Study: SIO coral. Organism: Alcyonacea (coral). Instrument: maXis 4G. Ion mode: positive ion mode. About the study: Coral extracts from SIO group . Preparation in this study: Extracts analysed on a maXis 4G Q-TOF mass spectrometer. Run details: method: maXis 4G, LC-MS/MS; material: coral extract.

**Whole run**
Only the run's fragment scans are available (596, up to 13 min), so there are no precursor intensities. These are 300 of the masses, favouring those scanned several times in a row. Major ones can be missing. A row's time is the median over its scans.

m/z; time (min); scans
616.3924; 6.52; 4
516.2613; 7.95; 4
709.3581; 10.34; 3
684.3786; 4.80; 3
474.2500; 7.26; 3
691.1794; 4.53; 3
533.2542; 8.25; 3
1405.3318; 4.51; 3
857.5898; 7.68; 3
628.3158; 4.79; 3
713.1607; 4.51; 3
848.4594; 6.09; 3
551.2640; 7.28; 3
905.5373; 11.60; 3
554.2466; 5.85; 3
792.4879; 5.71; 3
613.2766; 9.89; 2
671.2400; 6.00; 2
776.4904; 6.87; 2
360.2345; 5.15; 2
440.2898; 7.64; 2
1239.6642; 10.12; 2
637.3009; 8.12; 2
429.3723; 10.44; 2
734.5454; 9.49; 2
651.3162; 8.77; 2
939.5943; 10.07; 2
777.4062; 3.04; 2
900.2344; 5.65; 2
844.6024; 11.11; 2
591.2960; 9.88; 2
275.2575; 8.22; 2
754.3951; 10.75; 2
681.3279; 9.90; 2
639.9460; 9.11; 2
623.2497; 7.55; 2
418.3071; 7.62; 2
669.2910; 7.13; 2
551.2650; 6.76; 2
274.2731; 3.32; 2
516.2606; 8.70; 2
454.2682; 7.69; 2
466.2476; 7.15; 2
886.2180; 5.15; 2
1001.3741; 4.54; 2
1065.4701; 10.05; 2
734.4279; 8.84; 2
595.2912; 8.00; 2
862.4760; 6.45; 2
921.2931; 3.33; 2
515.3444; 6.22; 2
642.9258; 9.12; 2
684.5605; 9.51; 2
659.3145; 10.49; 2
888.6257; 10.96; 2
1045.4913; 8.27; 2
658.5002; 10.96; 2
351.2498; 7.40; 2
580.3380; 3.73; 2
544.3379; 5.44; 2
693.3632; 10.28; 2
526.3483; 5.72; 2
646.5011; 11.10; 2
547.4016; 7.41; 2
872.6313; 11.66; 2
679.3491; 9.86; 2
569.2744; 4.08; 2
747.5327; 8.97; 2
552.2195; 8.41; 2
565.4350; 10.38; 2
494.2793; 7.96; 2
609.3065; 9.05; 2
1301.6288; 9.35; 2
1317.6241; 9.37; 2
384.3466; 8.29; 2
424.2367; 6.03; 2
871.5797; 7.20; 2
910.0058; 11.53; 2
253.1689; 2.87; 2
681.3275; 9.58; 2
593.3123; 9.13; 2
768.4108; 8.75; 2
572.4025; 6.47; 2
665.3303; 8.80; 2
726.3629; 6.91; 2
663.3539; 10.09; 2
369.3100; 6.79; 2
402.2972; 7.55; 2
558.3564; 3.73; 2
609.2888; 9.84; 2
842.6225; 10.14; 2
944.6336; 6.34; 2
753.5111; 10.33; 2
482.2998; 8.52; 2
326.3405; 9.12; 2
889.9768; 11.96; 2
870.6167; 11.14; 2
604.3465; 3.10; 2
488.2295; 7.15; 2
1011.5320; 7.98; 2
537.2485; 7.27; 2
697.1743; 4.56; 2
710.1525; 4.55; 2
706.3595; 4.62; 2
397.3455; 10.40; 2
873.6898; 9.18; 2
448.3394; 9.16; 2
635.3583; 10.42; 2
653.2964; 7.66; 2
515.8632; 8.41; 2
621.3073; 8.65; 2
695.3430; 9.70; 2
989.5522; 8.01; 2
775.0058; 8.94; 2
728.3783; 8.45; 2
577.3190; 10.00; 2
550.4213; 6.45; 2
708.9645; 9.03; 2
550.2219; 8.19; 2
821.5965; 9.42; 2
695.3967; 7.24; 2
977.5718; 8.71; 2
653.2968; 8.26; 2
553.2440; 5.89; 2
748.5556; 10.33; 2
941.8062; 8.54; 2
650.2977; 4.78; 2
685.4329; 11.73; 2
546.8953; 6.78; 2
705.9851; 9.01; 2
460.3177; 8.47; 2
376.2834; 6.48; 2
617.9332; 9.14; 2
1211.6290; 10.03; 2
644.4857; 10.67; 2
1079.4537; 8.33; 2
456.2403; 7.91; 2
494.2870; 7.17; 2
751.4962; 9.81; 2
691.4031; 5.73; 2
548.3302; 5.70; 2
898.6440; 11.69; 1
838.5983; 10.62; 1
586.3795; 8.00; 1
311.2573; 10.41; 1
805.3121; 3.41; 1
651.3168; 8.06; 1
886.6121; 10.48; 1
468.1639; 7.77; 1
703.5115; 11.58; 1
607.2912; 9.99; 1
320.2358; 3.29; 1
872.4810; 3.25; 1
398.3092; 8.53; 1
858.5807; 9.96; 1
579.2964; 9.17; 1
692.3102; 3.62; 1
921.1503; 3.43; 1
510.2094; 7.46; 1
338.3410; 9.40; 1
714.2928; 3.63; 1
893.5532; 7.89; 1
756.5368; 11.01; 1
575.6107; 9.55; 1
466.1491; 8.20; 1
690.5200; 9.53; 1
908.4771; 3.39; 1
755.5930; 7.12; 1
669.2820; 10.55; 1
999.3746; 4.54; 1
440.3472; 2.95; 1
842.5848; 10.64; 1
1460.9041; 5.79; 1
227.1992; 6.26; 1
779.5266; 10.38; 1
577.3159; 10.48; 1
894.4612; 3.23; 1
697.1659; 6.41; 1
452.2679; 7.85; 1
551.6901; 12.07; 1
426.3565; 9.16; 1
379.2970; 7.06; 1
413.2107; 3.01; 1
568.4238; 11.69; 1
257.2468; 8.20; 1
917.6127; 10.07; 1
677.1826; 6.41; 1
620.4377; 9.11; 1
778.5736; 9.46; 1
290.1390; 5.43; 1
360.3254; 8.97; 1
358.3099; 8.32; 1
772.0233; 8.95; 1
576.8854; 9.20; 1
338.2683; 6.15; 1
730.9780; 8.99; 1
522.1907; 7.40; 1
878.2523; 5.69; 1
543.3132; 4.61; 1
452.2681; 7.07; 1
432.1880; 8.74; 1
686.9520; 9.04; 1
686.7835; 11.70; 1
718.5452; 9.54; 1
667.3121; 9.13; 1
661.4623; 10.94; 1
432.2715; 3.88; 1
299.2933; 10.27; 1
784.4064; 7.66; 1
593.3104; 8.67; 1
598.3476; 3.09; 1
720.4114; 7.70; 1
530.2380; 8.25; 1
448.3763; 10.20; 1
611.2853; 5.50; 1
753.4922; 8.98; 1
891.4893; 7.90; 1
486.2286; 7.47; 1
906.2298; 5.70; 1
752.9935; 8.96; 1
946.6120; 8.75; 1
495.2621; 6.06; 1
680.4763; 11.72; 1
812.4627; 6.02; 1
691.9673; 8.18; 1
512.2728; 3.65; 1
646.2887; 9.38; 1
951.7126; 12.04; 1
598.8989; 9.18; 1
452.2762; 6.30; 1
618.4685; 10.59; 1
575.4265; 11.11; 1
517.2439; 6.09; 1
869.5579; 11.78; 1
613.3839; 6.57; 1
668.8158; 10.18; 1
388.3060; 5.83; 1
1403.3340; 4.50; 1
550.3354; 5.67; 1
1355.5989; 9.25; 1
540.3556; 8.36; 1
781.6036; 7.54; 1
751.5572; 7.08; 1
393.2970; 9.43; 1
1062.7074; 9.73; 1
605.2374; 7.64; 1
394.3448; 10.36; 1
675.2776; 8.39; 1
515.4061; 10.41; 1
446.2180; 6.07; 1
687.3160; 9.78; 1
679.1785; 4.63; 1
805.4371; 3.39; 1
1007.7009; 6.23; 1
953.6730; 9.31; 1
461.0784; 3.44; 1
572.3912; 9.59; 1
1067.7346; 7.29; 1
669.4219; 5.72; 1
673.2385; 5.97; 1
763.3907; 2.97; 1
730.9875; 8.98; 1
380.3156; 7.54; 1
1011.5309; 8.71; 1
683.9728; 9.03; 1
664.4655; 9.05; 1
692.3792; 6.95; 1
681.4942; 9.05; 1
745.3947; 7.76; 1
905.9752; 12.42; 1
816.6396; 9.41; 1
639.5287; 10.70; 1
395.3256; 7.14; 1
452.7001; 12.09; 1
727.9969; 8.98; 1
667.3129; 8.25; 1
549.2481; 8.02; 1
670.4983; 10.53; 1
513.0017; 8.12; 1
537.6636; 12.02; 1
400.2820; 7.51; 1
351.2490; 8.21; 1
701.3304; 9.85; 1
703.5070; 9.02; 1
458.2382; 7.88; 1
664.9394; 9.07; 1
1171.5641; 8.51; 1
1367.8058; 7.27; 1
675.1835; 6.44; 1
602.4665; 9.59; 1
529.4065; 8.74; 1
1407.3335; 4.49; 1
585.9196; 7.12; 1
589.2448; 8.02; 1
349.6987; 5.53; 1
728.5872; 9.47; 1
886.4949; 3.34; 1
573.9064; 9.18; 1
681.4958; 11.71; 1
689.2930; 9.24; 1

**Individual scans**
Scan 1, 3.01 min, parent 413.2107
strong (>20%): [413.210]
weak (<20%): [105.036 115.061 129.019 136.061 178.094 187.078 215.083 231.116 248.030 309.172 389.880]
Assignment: Likely Hexa(methoxymethyl)melamine, COCN(COC)c1nc(N(COC)COC)nc(N(COC)COC)n1 (C15H30N6O6, [M+Na]+). This ion alone may not settle the call.
Annotated peaks:
  m/z 178.094 C7H13N3NaO+
  m/z 413.210 precursor

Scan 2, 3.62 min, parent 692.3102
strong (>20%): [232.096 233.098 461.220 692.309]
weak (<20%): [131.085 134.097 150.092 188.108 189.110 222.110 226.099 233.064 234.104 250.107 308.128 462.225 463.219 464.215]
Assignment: Tentatively Ulongamide C, CCCC1NC(=O)c2csc(n2)C(C)NC(=O)C(Cc2ccccc2)N(C)C(=O)C(Cc2ccc(O)cc2)N(C)C(=O)C(C)OC(=O)C1C or a related isomer (C36H45N5O7S, [M+H]+). Class: Peptidomimetics.
Annotated peaks:
  m/z 131.085 C10H11+
  m/z 232.096 C13H14NO3+
  m/z 233.064 C9H13O7+
  m/z 692.309 precursor

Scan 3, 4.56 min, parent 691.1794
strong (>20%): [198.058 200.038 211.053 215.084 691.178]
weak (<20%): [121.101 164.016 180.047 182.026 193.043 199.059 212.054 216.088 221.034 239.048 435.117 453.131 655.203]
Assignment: C29H41Cl2N4O7S2+; most likely C29H40Cl2N4O7S2 as [M+H]+. No structure assigned.
Annotated peaks:
  m/z 121.101 C9H13+
  m/z 164.016 C8H6NOS+
  m/z 180.047 C9H10NOS+
  m/z 182.026 C8H8NO2S+
  m/z 193.043 C9H9N2OS+
  m/z 198.058 C9H12NO2S+
  m/z 655.203 C29H40ClN4O7S2+
  m/z 691.178 precursor
Candidates for C29H40Cl2N4O7S2 [M+H]+, with the chance of each:
  Lyngbyabellin A, CCC(C)C1N=C(O)CN=C(O)c2csc(n2)C(C(C)(C)O)OC(=O)C(C)(C)C(CCCC(C)(Cl)Cl)OC(=O)c2csc1n2, p=16%
  none of these, p=84%

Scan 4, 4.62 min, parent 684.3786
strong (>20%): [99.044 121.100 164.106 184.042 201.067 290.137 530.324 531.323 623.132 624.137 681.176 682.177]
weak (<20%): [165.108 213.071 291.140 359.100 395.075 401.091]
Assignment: C36H54N5O6S+; most likely C36H53N5O6S as [M+H]+. No structure assigned. Class: Carboxylic acids and derivatives.
Annotated peaks:
  m/z 99.044 C5H7O2+
  m/z 121.100 C9H13+
  m/z 164.106 C10H14NO+
  m/z 184.042 C8H10NO2S+
  m/z 201.067 C6H11N5OS+•
  m/z 290.137 C16H20NO4+
  m/z 401.091 C18H17N4O5S+
  m/z 531.323 C30H47N2O4S+
Candidates for C36H53N5O6S [M+H]+, with the chance of each:
  Lyngbyapeptin D, COC(C)=CC(=O)N(C)C(Cc1ccc(OC)cc1)C(=O)N(C)C(CC(C)C)C(=O)N(C)C(C(=O)N1CCCC1c1nccs1)C(C)C, p=38%
  15-norlyngbyapeptin A, CCC(C)C(C(=O)N1CCCC1c1nccs1)N(C)C(=O)C(CC(C)C)N(C)C(=O)C(Cc1ccc(O)cc1)N(C)C(=O)C=C(C)OC, p=6%
  none of these, p=56%

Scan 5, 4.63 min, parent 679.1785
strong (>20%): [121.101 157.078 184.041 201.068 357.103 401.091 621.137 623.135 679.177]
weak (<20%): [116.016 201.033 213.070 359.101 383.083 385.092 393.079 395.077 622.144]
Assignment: Likely CC(C)C1NC(=O)CNC(=O)C2CSC(=N2)C(C(C)(C)O)OC(=O)C(C)(C)C(CCCC(C)(Cl)Cl)OC(=O)c2csc1n2 (C28H40Cl2N4O7S2, [M+H]+).
Annotated peaks:
  m/z 116.016 C4H6NOS+
  m/z 121.101 C9H13+
  m/z 621.137 C25H35Cl2N4O6S2+
  m/z 679.177 precursor
Candidates for C28H40Cl2N4O7S2 [M+H]+, with the chance of each:
  CC(C)C1NC(=O)CNC(=O)C2CSC(=N2)C(C(C)(C)O)OC(=O)C(C)(C)C(CCCC(C)(Cl)Cl)OC(=O)c2csc1n2, p=71%
  none of these, p=29%

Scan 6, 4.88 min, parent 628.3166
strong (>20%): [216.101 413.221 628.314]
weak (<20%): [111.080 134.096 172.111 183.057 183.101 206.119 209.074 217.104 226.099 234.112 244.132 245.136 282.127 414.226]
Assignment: Tentatively Ulongamide A, CCCC1NC(=O)c2csc(n2)C(C)NC(=O)C(C(C)C)N(C)C(=O)C(Cc2ccccc2)N(C)C(=O)C(C)OC(=O)C1C or a related isomer (C32H45N5O6S, [M+H]+).
Annotated peaks:
  m/z 111.080 C7H11O+
  m/z 134.096 C9H12N+
  m/z 172.111 C12H14N+
  m/z 209.074 C10H13N2OS+
  m/z 216.101 C13H14NO2+
  m/z 234.112 C13H16NO3+
  m/z 244.132 C15H18NO2+
  m/z 628.314 precursor
Candidates for C32H45N5O6S [M+H]+, with the chance of each:
  Ulongamide A, CCCC1NC(=O)c2csc(n2)C(C)NC(=O)C(C(C)C)N(C)C(=O)C(Cc2ccccc2)N(C)C(=O)C(C)OC(=O)C1C, p=35%
  CCCC1NC(=O)c2cnc(s2)C(C)NC(=O)C(C(C)C)N(C)C(=O)C(Cc2ccccc2)N(C)C(=O)C(C)OC(=O)C1C, p=13%
  guineamide B, CC1NC(=O)C(Cc2ccccc2)N(C)C(=O)C(C(C)C)N(C)C(=O)C(C(C)C)OC(=O)C(C)C(C)NC(=O)c2csc1n2, p=3%
  none of these, p=49%

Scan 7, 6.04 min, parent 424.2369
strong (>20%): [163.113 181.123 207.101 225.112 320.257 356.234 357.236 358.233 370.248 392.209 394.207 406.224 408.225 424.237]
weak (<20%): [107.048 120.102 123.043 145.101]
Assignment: [M+H]+ of C21H39Cl2NO3; probably Columbamide C, COCC(CO)N(C)C(=O)CCC=CCCCCC(Cl)CCCCCCCl or a near isomer.

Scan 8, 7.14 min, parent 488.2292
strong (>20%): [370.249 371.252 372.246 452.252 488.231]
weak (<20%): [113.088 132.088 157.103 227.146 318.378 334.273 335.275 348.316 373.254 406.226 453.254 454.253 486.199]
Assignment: [M+Na]+ of C23H41Cl2NO4; probably Columbamide A, COCC(COC(C)=O)N(C)C(=O)CCC=CCCCCC(Cl)CCCCCCCl or a near isomer. Class: Fatty Acyls.
Annotated peaks:
  m/z 334.273 C21H36NO2+
  m/z 370.249 C21H37ClNO2+
  m/z 406.226 C21H38Cl2NO2+
  m/z 452.252 C23H40ClNNaO4+
  m/z 488.231 precursor
Candidates for C23H41Cl2NO4 [M+Na]+, with the chance of each:
  Columbamide A, COCC(COC(C)=O)N(C)C(=O)CCC=CCCCCC(Cl)CCCCCCCl, p=38%
  none of these, p=62%

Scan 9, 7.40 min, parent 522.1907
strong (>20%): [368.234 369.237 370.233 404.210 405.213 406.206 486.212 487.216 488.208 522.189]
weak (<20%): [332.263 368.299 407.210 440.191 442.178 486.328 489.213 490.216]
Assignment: [M+Na]+ of C23H40Cl3NO4; probably Columbamide B, COCC(COC(C)=O)N(C)C(=O)CCC=CCCCCC(Cl)CCCCCC(Cl)Cl or a near isomer.
Annotated peaks:
  m/z 368.234 C21H35ClNO2+
  m/z 404.210 C21H36Cl2NO2+
  m/z 442.178 C22H36Cl3NNa+
  m/z 486.212 C23H39Cl2NNaO4+
  m/z 522.189 precursor
Candidates for C23H40Cl3NO4 [M+Na]+, with the chance of each:
  Columbamide B, COCC(COC(C)=O)N(C)C(=O)CCC=CCCCCC(Cl)CCCCCC(Cl)Cl, p=32%
  none of these, p=68%

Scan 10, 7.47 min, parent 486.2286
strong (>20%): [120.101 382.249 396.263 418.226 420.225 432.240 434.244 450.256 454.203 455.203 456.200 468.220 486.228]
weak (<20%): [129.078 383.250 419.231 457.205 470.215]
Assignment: [M+H]+ of C23H42Cl3NO3; probably Columbamide E, COCC(CO)N(C)C(=O)CCC=CCCCCC(Cl)CCCCCCCC(Cl)Cl or a near isomer.

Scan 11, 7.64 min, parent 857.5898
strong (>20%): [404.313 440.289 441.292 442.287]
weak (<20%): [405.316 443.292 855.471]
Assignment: C46H88Cl2N2NaO6+; most likely C23H44ClNO3 as [2M+Na]+. No structure assigned. Class: Fatty Acyls. This ion alone may not settle the call.
Annotated peaks:
  m/z 442.287 C28H41ClNO+

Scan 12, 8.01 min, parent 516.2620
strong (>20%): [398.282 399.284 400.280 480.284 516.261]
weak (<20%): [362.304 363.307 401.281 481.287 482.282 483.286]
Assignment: C25H45Cl2NNaO4+; most likely C25H45Cl2NO4 as [M+Na]+. No structure assigned. Class: Fatty Acyls.
Annotated peaks:
  m/z 362.304 C23H40NO2+
  m/z 398.282 C23H41ClNO2+
  m/z 480.284 C25H44ClNNaO4+
  m/z 516.261 precursor

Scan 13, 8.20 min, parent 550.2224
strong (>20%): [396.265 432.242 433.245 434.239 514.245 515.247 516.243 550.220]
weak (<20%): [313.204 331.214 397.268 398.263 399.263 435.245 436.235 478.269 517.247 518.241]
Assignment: Tentatively Columbamide G, COCC(COC(C)=O)N(C)C(=O)CCC=CCCCCC(Cl)CCCCCCCC(Cl)Cl or a related isomer (C25H44Cl3NO4, [M+Na]+). A better scan would help confirm this.
Annotated peaks:
  m/z 396.265 C23H39ClNO2+
  m/z 514.245 C25H43Cl2NNaO4+
  m/z 550.220 precursor

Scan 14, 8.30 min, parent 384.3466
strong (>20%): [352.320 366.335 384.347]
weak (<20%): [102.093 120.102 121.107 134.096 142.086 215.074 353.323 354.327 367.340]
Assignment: Tentatively Serinolamide A, CCCCCCCCCCCCCC=CCCC(=O)N(C)C(CO)COC or a related isomer (C23H45NO3, [M+H]+). Class: Fatty Acyls.
Annotated peaks:
  m/z 120.102 C5H14NO2+
  m/z 134.096 C9H12N+
  m/z 142.086 C7H12NO2+
  m/z 352.320 C22H42NO2+
  m/z 366.335 C23H44NO2+
  m/z 384.347 precursor

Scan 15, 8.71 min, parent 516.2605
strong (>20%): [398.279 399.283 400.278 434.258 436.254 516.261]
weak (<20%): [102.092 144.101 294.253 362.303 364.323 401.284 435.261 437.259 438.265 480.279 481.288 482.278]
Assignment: Tentatively Columbamide F, COCC(COC(C)=O)N(C)C(=O)CCC=CCCCCC(Cl)CCCCCCCCCl or a related isomer (C25H45Cl2NO4, [M+Na]+). Class: Fatty Acyls. This ion alone may not settle the call.
Annotated peaks:
  m/z 102.092 C5H12NO+
  m/z 144.101 C7H14NO2+
  m/z 434.258 C23H42Cl2NO2+
  m/z 516.261 precursor

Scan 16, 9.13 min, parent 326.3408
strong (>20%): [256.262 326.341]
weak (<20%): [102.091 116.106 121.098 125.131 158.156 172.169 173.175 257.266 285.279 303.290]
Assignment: [M+H]+ of C21H43NO; probably amylamine-C16:0, CCCCCCCCCCCCCCCC(=O)NCCCCC or a near isomer. A better scan would help confirm this.
Annotated peaks:
  m/z 102.091 C5H12NO+
  m/z 172.169 C10H22NO+
  m/z 256.262 C16H34NO+
  m/z 326.341 precursor
Candidates for C21H43NO [M+H]+, with the chance of each:
  amylamine-C16:0, CCCCCCCCCCCCCCCC(=O)NCCCCC, p=25%
  N-dodecylnonanamide, CCCCCCCCCCCCNC(=O)CCCCCCCC, p=5%
  N-(3-methylbutyl)hexadecanamide, CCCCCCCCCCCCCCCC(=O)NCCC(C)C, p=3%
  none of these, p=67%

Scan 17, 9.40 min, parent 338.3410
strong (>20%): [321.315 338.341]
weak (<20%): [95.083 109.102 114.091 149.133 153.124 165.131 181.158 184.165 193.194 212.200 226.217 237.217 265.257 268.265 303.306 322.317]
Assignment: A weak lead: FA 22:1 amide, C22H43NO, [M+H]+.

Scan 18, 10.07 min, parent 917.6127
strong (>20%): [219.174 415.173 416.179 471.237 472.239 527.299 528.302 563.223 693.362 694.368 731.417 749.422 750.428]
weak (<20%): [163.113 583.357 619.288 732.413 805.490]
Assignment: [M+H]+ of C56H84O10; best candidate, uncertain: CC(C)(C)c1cc(CCC(=O)OCC(CO)(COC(=O)CCc2cc(C(C)(C)C)c(O)c(C(C)(C)C)c2)COC(=O)CCc2cc(C(C)(C)C)c(O)c(C(C)(C)C)c2)cc(C(C)(C)C)c1O.
Annotated peaks:
  m/z 219.174 C15H23O+
  m/z 415.173 C23H27O7+
  m/z 416.179 C23H28O7+•
  m/z 471.237 C27H35O7+
  m/z 527.299 C31H43O7+
  m/z 563.223 C32H35O9+
  m/z 619.288 C36H43O9+
  m/z 693.362 C40H53O10+
  m/z 694.368 C40H54O10+•
  m/z 749.422 C44H61O10+
  m/z 750.428 C44H62O10+•
  m/z 805.490 C48H69O10+
Candidates for C56H84O10 [M+H]+, with the chance of each:
  CC(C)(C)c1cc(CCC(=O)OCC(CO)(COC(=O)CCc2cc(C(C)(C)C)c(O)c(C(C)(C)C)c2)COC(=O)CCc2cc(C(C)(C)C)c(O)c(C(C)(C)C)c2)cc(C(C)(C)C)c1O, p=64%
  none of these, p=36%

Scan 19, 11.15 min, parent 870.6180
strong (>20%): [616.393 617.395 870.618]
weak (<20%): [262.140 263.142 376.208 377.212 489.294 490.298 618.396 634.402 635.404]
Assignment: A weak lead: PS 40:0, C46H90NO10P, [M+Na]+.
Annotated peaks:
  m/z 262.140 C13H21NNaO3+
  m/z 634.402 C30H62NNaO9P+
  m/z 870.618 precursor

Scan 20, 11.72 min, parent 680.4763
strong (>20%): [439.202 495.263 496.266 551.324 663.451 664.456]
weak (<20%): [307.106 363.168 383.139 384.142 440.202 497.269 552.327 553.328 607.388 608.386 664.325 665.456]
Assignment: Likely Tris(2,4-di-tert-butylphenyl)phosphate, CC(C)(C)c1ccc(OP(=O)(Oc2ccc(C(C)(C)C)cc2C(C)(C)C)Oc2ccc(C(C)(C)C)cc2C(C)(C)C)c(C(C)(C)C)c1 (C42H63O4P, [M+NH4]+). Class: Organic phosphoric acids and derivatives.
Annotated peaks:
  m/z 383.139 C22H24O4P+
  m/z 439.202 C26H32O4P+
  m/z 495.263 C30H40O4P+
  m/z 551.324 C34H48O4P+
  m/z 607.388 C38H56O4P+
  m/z 608.386 C37H55NO4P+
  m/z 663.451 C42H64O4P+
Candidates for C42H63O4P [M+NH4]+, with the chance of each:
  Tris(2,4-di-tert-butylphenyl)phosphate, CC(C)(C)c1ccc(OP(=O)(Oc2ccc(C(C)(C)C)cc2C(C)(C)C)Oc2ccc(C(C)(C)C)cc2C(C)(C)C)c(C(C)(C)C)c1, p=83%
  none of these, p=17%

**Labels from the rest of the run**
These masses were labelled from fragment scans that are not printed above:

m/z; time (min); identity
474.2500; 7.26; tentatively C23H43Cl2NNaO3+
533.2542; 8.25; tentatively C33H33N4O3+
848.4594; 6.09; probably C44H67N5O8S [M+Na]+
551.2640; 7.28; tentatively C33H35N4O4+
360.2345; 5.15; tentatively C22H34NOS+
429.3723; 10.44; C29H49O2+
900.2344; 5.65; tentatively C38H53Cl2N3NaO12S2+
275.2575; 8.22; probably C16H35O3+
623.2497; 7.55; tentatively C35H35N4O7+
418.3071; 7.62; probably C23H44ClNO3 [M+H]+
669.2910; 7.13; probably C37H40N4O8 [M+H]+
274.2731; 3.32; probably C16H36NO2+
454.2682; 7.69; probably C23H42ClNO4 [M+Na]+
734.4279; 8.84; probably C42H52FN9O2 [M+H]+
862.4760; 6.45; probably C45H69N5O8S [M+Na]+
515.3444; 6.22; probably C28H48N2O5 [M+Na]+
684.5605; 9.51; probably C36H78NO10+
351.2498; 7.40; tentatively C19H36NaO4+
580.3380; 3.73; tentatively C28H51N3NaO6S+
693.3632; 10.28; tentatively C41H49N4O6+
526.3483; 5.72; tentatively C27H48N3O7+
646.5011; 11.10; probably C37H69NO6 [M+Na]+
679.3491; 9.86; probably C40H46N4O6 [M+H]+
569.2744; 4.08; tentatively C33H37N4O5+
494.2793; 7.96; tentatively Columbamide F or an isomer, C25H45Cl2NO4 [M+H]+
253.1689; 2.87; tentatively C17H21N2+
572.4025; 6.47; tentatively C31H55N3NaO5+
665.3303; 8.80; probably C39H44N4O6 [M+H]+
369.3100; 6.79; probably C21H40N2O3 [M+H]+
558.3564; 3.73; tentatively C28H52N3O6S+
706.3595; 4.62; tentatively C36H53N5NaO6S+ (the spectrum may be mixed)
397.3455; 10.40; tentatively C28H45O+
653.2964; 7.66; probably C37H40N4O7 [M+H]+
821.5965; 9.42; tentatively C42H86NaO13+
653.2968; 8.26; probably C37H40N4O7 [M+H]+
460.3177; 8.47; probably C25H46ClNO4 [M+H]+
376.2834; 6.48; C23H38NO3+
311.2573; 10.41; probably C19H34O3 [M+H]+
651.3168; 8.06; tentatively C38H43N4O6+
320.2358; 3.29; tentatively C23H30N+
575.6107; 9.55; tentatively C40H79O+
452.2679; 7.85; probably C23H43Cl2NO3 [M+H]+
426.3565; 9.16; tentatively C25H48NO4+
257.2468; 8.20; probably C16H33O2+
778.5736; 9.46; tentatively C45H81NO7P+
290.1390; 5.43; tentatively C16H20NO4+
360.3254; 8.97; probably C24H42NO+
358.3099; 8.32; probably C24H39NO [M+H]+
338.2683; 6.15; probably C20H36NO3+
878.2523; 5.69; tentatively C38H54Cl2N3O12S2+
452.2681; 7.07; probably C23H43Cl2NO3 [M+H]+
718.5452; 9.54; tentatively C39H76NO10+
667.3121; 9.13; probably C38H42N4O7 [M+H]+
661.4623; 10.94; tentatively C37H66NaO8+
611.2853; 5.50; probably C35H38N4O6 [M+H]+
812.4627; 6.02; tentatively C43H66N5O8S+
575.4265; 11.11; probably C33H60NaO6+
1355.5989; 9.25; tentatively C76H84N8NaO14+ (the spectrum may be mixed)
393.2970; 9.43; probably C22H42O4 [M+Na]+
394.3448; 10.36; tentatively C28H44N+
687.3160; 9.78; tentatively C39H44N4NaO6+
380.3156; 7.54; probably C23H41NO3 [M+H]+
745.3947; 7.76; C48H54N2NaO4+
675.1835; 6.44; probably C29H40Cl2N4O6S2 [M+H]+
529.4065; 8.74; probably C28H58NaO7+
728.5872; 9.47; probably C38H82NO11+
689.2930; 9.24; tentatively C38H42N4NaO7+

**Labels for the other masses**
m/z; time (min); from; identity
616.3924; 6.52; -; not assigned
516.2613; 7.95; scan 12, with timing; probably [M+Na]+ of the molecule that gives 494.2793 (tentatively Columbamide F or an isomer)
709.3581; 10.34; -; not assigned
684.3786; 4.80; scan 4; probably C36H53N5O6S [M+H]+
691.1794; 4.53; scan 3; probably C29H40Cl2N4O7S2 [M+H]+
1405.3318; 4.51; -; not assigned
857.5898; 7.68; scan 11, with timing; probably [2M+Na]+ of the molecule that gives 418.3071 (C23H44ClNO3)
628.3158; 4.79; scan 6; tentatively Ulongamide A or an isomer, C32H45N5O6S [M+H]+
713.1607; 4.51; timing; probably [M+Na]+ of the molecule that gives 691.1794 (C29H40Cl2N4O7S2)
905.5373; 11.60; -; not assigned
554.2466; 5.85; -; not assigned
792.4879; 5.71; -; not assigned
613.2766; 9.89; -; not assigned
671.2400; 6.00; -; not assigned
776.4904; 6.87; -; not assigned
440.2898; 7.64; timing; probably [M+Na]+ of the molecule that gives 418.3071 (C23H44ClNO3)
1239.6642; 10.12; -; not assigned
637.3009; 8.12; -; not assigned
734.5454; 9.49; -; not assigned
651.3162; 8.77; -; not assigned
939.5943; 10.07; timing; probably [M+Na]+ of the molecule that gives 917.6127 (C56H84O10), usually a lab contaminant
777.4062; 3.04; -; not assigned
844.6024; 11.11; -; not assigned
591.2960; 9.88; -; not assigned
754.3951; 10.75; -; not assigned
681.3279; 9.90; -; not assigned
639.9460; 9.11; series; probably an ethoxylated polymer, in a series with steps of C2H4O
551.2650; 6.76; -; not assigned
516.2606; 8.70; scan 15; tentatively Columbamide F or an isomer, C25H45Cl2NO4 [M+Na]+
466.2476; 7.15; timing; probably [M+H]+ of the molecule that gives 488.2295 (likely Columbamide A or an isomer)
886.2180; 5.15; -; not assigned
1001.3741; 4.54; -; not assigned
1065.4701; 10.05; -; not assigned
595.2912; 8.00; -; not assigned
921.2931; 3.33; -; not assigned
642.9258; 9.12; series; probably an ethoxylated polymer, in a series with steps of C2H4O
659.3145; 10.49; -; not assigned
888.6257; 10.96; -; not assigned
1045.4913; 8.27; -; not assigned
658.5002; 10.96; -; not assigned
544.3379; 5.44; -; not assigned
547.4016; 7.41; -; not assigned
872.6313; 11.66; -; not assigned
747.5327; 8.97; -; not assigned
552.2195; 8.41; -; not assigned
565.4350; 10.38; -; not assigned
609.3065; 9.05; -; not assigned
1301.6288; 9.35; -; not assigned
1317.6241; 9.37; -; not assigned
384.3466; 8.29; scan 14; tentatively Serinolamide A or an isomer, C23H45NO3 [M+H]+
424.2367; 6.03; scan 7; likely Columbamide C or an isomer, C21H39Cl2NO3 [M+H]+
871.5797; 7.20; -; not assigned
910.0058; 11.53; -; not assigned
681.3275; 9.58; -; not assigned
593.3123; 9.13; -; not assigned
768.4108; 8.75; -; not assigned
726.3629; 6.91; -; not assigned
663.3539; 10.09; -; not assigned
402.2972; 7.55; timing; probably [M+Na]+ of the molecule that gives 380.3156 (C23H41NO3)
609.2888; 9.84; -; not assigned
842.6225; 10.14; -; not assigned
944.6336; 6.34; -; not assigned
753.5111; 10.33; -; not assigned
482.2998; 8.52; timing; probably [M+Na]+ of the molecule that gives 460.3177 (C25H46ClNO4)
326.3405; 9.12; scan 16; likely amylamine-C16:0 or an isomer, C21H43NO [M+H]+, usually a lab contaminant
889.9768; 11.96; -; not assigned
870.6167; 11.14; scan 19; tentatively PS 40:0, C46H90NO10P [M+Na]+
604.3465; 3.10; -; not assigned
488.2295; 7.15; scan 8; likely Columbamide A or an isomer, C23H41Cl2NO4 [M+Na]+
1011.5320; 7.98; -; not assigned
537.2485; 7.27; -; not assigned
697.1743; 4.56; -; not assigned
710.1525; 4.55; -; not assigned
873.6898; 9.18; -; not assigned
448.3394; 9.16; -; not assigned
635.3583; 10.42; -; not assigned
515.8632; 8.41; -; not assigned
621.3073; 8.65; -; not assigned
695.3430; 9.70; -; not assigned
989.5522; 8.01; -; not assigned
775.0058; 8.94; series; probably an ethoxylated polymer, in a series with steps of C2H4O
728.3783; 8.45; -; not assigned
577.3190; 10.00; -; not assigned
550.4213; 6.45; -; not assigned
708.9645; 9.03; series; probably an ethoxylated polymer, in a series with steps of C2H4O
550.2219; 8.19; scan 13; tentatively Columbamide G or an isomer, C25H44Cl3NO4 [M+Na]+
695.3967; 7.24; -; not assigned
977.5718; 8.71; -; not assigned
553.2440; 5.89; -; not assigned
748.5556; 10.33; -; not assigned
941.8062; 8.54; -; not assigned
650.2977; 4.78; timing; probably [M+Na]+ of the molecule that gives 628.3158 (tentatively Ulongamide A or an isomer)
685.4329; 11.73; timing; probably [M+Na]+ of the molecule that gives 680.4763 (likely Tris(2,4-di-tert-butylphenyl)phosphate), usually a lab contaminant
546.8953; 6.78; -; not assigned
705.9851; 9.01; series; probably an ethoxylated polymer, in a series with steps of C2H4O
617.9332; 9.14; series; probably an ethoxylated polymer, in a series with steps of C2H4O
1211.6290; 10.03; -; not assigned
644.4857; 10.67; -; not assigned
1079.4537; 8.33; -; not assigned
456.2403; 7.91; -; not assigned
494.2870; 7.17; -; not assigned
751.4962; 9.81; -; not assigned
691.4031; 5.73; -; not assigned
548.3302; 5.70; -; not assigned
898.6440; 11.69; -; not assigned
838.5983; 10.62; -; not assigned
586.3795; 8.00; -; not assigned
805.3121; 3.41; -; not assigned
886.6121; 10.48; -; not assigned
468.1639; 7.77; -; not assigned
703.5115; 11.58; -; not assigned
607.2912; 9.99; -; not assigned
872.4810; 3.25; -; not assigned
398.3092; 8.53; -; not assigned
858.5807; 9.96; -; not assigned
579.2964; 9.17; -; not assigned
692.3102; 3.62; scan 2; tentatively Ulongamide C or an isomer, C36H45N5O7S [M+H]+
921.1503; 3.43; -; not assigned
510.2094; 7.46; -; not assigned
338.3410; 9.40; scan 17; tentatively FA 22:1 amide, C22H43NO [M+H]+, usually a lab contaminant
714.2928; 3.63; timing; probably [M+Na]+ of the molecule that gives 692.3102 (tentatively Ulongamide C or an isomer)
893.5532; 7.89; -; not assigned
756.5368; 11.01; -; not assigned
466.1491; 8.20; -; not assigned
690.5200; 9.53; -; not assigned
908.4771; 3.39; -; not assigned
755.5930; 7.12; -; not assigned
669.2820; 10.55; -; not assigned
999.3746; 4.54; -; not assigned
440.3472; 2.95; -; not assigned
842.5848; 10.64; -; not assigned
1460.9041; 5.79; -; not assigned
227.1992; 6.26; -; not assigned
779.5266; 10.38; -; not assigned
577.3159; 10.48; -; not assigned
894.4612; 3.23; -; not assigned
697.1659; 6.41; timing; probably [M+Na]+ of the molecule that gives 675.1835 (C29H40Cl2N4O6S2)
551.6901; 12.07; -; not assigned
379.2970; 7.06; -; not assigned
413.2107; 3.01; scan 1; likely Hexa(methoxymethyl)melamine, C15H30N6O6 [M+Na]+, usually a lab contaminant
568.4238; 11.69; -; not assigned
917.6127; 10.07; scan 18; tentatively CC(C)(C)c1cc(CCC(=O)OCC(CO)(COC(=O)CCc2cc(C(C)(C)C)c(O)c(C(C)(C)C)c2)COC(=O)CCc2cc(C(C)(C)C)c(O)c(C(C)(C)C)c2)cc(C(C)(C)C)c1O, C56H84O10 [M+H]+, usually a lab contaminant
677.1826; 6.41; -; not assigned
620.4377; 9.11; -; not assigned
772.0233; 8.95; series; probably an ethoxylated polymer, in a series with steps of C2H4O
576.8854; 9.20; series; probably an ethoxylated polymer, in a series with steps of C2H4O
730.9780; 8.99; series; probably an ethoxylated polymer, in a series with steps of C2H4O
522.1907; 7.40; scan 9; likely Columbamide B or an isomer, C23H40Cl3NO4 [M+Na]+
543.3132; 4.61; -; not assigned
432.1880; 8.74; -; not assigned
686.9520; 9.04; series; probably an ethoxylated polymer, in a series with steps of C2H4O
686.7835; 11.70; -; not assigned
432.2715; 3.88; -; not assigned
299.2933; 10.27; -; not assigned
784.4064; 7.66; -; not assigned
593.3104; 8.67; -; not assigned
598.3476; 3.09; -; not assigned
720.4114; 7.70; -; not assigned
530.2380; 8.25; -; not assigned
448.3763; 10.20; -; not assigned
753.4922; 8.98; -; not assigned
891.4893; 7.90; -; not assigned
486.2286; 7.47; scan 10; likely Columbamide E or an isomer, C23H42Cl3NO3 [M+H]+
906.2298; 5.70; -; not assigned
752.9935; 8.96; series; probably an ethoxylated polymer, in a series with steps of C2H4O
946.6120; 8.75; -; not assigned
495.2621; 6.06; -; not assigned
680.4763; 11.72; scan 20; likely Tris(2,4-di-tert-butylphenyl)phosphate, C42H63O4P [M+NH4]+, usually a lab contaminant
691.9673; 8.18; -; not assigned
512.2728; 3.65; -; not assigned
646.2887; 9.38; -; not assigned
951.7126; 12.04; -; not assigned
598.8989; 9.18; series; probably an ethoxylated polymer, in a series with steps of C2H4O
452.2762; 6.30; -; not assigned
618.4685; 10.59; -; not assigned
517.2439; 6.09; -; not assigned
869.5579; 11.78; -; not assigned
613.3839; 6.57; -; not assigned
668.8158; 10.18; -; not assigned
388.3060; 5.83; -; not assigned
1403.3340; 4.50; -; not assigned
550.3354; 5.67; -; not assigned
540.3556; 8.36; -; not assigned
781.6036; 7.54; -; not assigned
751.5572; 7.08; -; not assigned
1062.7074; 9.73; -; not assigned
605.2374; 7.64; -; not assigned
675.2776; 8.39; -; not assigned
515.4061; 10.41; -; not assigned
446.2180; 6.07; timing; probably [M+Na]+ of the molecule that gives 424.2367 (likely Columbamide C or an isomer)
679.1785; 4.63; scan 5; likely CC(C)C1NC(=O)CNC(=O)C2CSC(=N2)C(C(C)(C)O)OC(=O)C(C)(C)C(CCCC(C)(Cl)Cl)OC(=O)c2csc1n2, C28H40Cl2N4O7S2 [M+H]+
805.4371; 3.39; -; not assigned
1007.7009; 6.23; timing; probably [2M+Na]+ of the molecule that gives 515.3444 (C28H48N2O5)
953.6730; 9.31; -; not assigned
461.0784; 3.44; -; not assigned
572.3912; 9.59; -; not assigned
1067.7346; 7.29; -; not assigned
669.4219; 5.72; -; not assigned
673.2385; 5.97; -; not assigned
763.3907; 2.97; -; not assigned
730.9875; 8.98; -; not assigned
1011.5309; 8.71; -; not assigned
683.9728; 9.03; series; probably an ethoxylated polymer, in a series with steps of C2H4O
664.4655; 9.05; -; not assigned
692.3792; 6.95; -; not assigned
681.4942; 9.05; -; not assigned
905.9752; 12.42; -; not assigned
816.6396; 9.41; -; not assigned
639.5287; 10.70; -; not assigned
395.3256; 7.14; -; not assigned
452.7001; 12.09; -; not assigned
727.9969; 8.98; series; probably an ethoxylated polymer, in a series with steps of C2H4O
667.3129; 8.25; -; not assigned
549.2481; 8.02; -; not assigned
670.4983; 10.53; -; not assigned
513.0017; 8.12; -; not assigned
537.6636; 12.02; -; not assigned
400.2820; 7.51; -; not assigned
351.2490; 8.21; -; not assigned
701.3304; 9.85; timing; probably [M+Na]+ of the molecule that gives 679.3491 (C40H46N4O6)
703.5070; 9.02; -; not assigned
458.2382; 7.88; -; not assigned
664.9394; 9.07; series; probably an ethoxylated polymer, in a series with steps of C2H4O
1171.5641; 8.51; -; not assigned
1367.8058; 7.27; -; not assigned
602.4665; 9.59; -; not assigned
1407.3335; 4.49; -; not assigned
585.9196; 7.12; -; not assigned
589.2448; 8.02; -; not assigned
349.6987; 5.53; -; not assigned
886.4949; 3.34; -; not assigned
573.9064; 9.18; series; probably an ethoxylated polymer, in a series with steps of C2H4O
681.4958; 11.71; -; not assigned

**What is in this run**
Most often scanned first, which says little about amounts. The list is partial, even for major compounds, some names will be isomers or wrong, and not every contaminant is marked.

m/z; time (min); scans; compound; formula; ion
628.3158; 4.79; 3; tentatively Ulongamide A or an isomer; C32H45N5O6S; [M+H]+
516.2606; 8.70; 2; tentatively Columbamide F or an isomer; C25H45Cl2NO4; [M+Na]+
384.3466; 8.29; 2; tentatively Serinolamide A or an isomer; C23H45NO3; [M+H]+
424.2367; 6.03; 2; likely Columbamide C or an isomer; C21H39Cl2NO3; [M+H]+
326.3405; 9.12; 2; likely amylamine-C16:0 or an isomer, usually a lab contaminant; C21H43NO; [M+H]+
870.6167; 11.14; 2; tentatively PS 40:0; C46H90NO10P; [M+Na]+
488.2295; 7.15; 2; likely Columbamide A or an isomer; C23H41Cl2NO4; [M+Na]+
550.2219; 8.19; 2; tentatively Columbamide G or an isomer; C25H44Cl3NO4; [M+Na]+
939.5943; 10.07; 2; tentatively CC(C)(C)c1cc(CCC(=O)OCC(CO)(COC(=O)CCc2cc(C(C)(C)C)c(O)c(C(C)(C)C)c2)COC(=O)CCc2cc(C(C)(C)C)c(O)c(C(C)(C)C)c2)cc(C(C)(C)C)c1O, usually a lab contaminant; C56H84O10; probably [M+Na]+
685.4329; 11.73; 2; likely Tris(2,4-di-tert-butylphenyl)phosphate, usually a lab contaminant; C42H63O4P; probably [M+Na]+
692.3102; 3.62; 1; tentatively Ulongamide C or an isomer; C36H45N5O7S; [M+H]+
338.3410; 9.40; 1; tentatively FA 22:1 amide, usually a lab contaminant; C22H43NO; [M+H]+
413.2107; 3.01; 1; likely Hexa(methoxymethyl)melamine, usually a lab contaminant; C15H30N6O6; [M+Na]+
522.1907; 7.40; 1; likely Columbamide B or an isomer; C23H40Cl3NO4; [M+Na]+
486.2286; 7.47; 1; likely Columbamide E or an isomer; C23H42Cl3NO3; [M+H]+
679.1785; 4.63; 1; likely CC(C)C1NC(=O)CNC(=O)C2CSC(=N2)C(C(C)(C)O)OC(=O)C(C)(C)C(CCCC(C)(Cl)Cl)OC(=O)c2csc1n2; C28H40Cl2N4O7S2; [M+H]+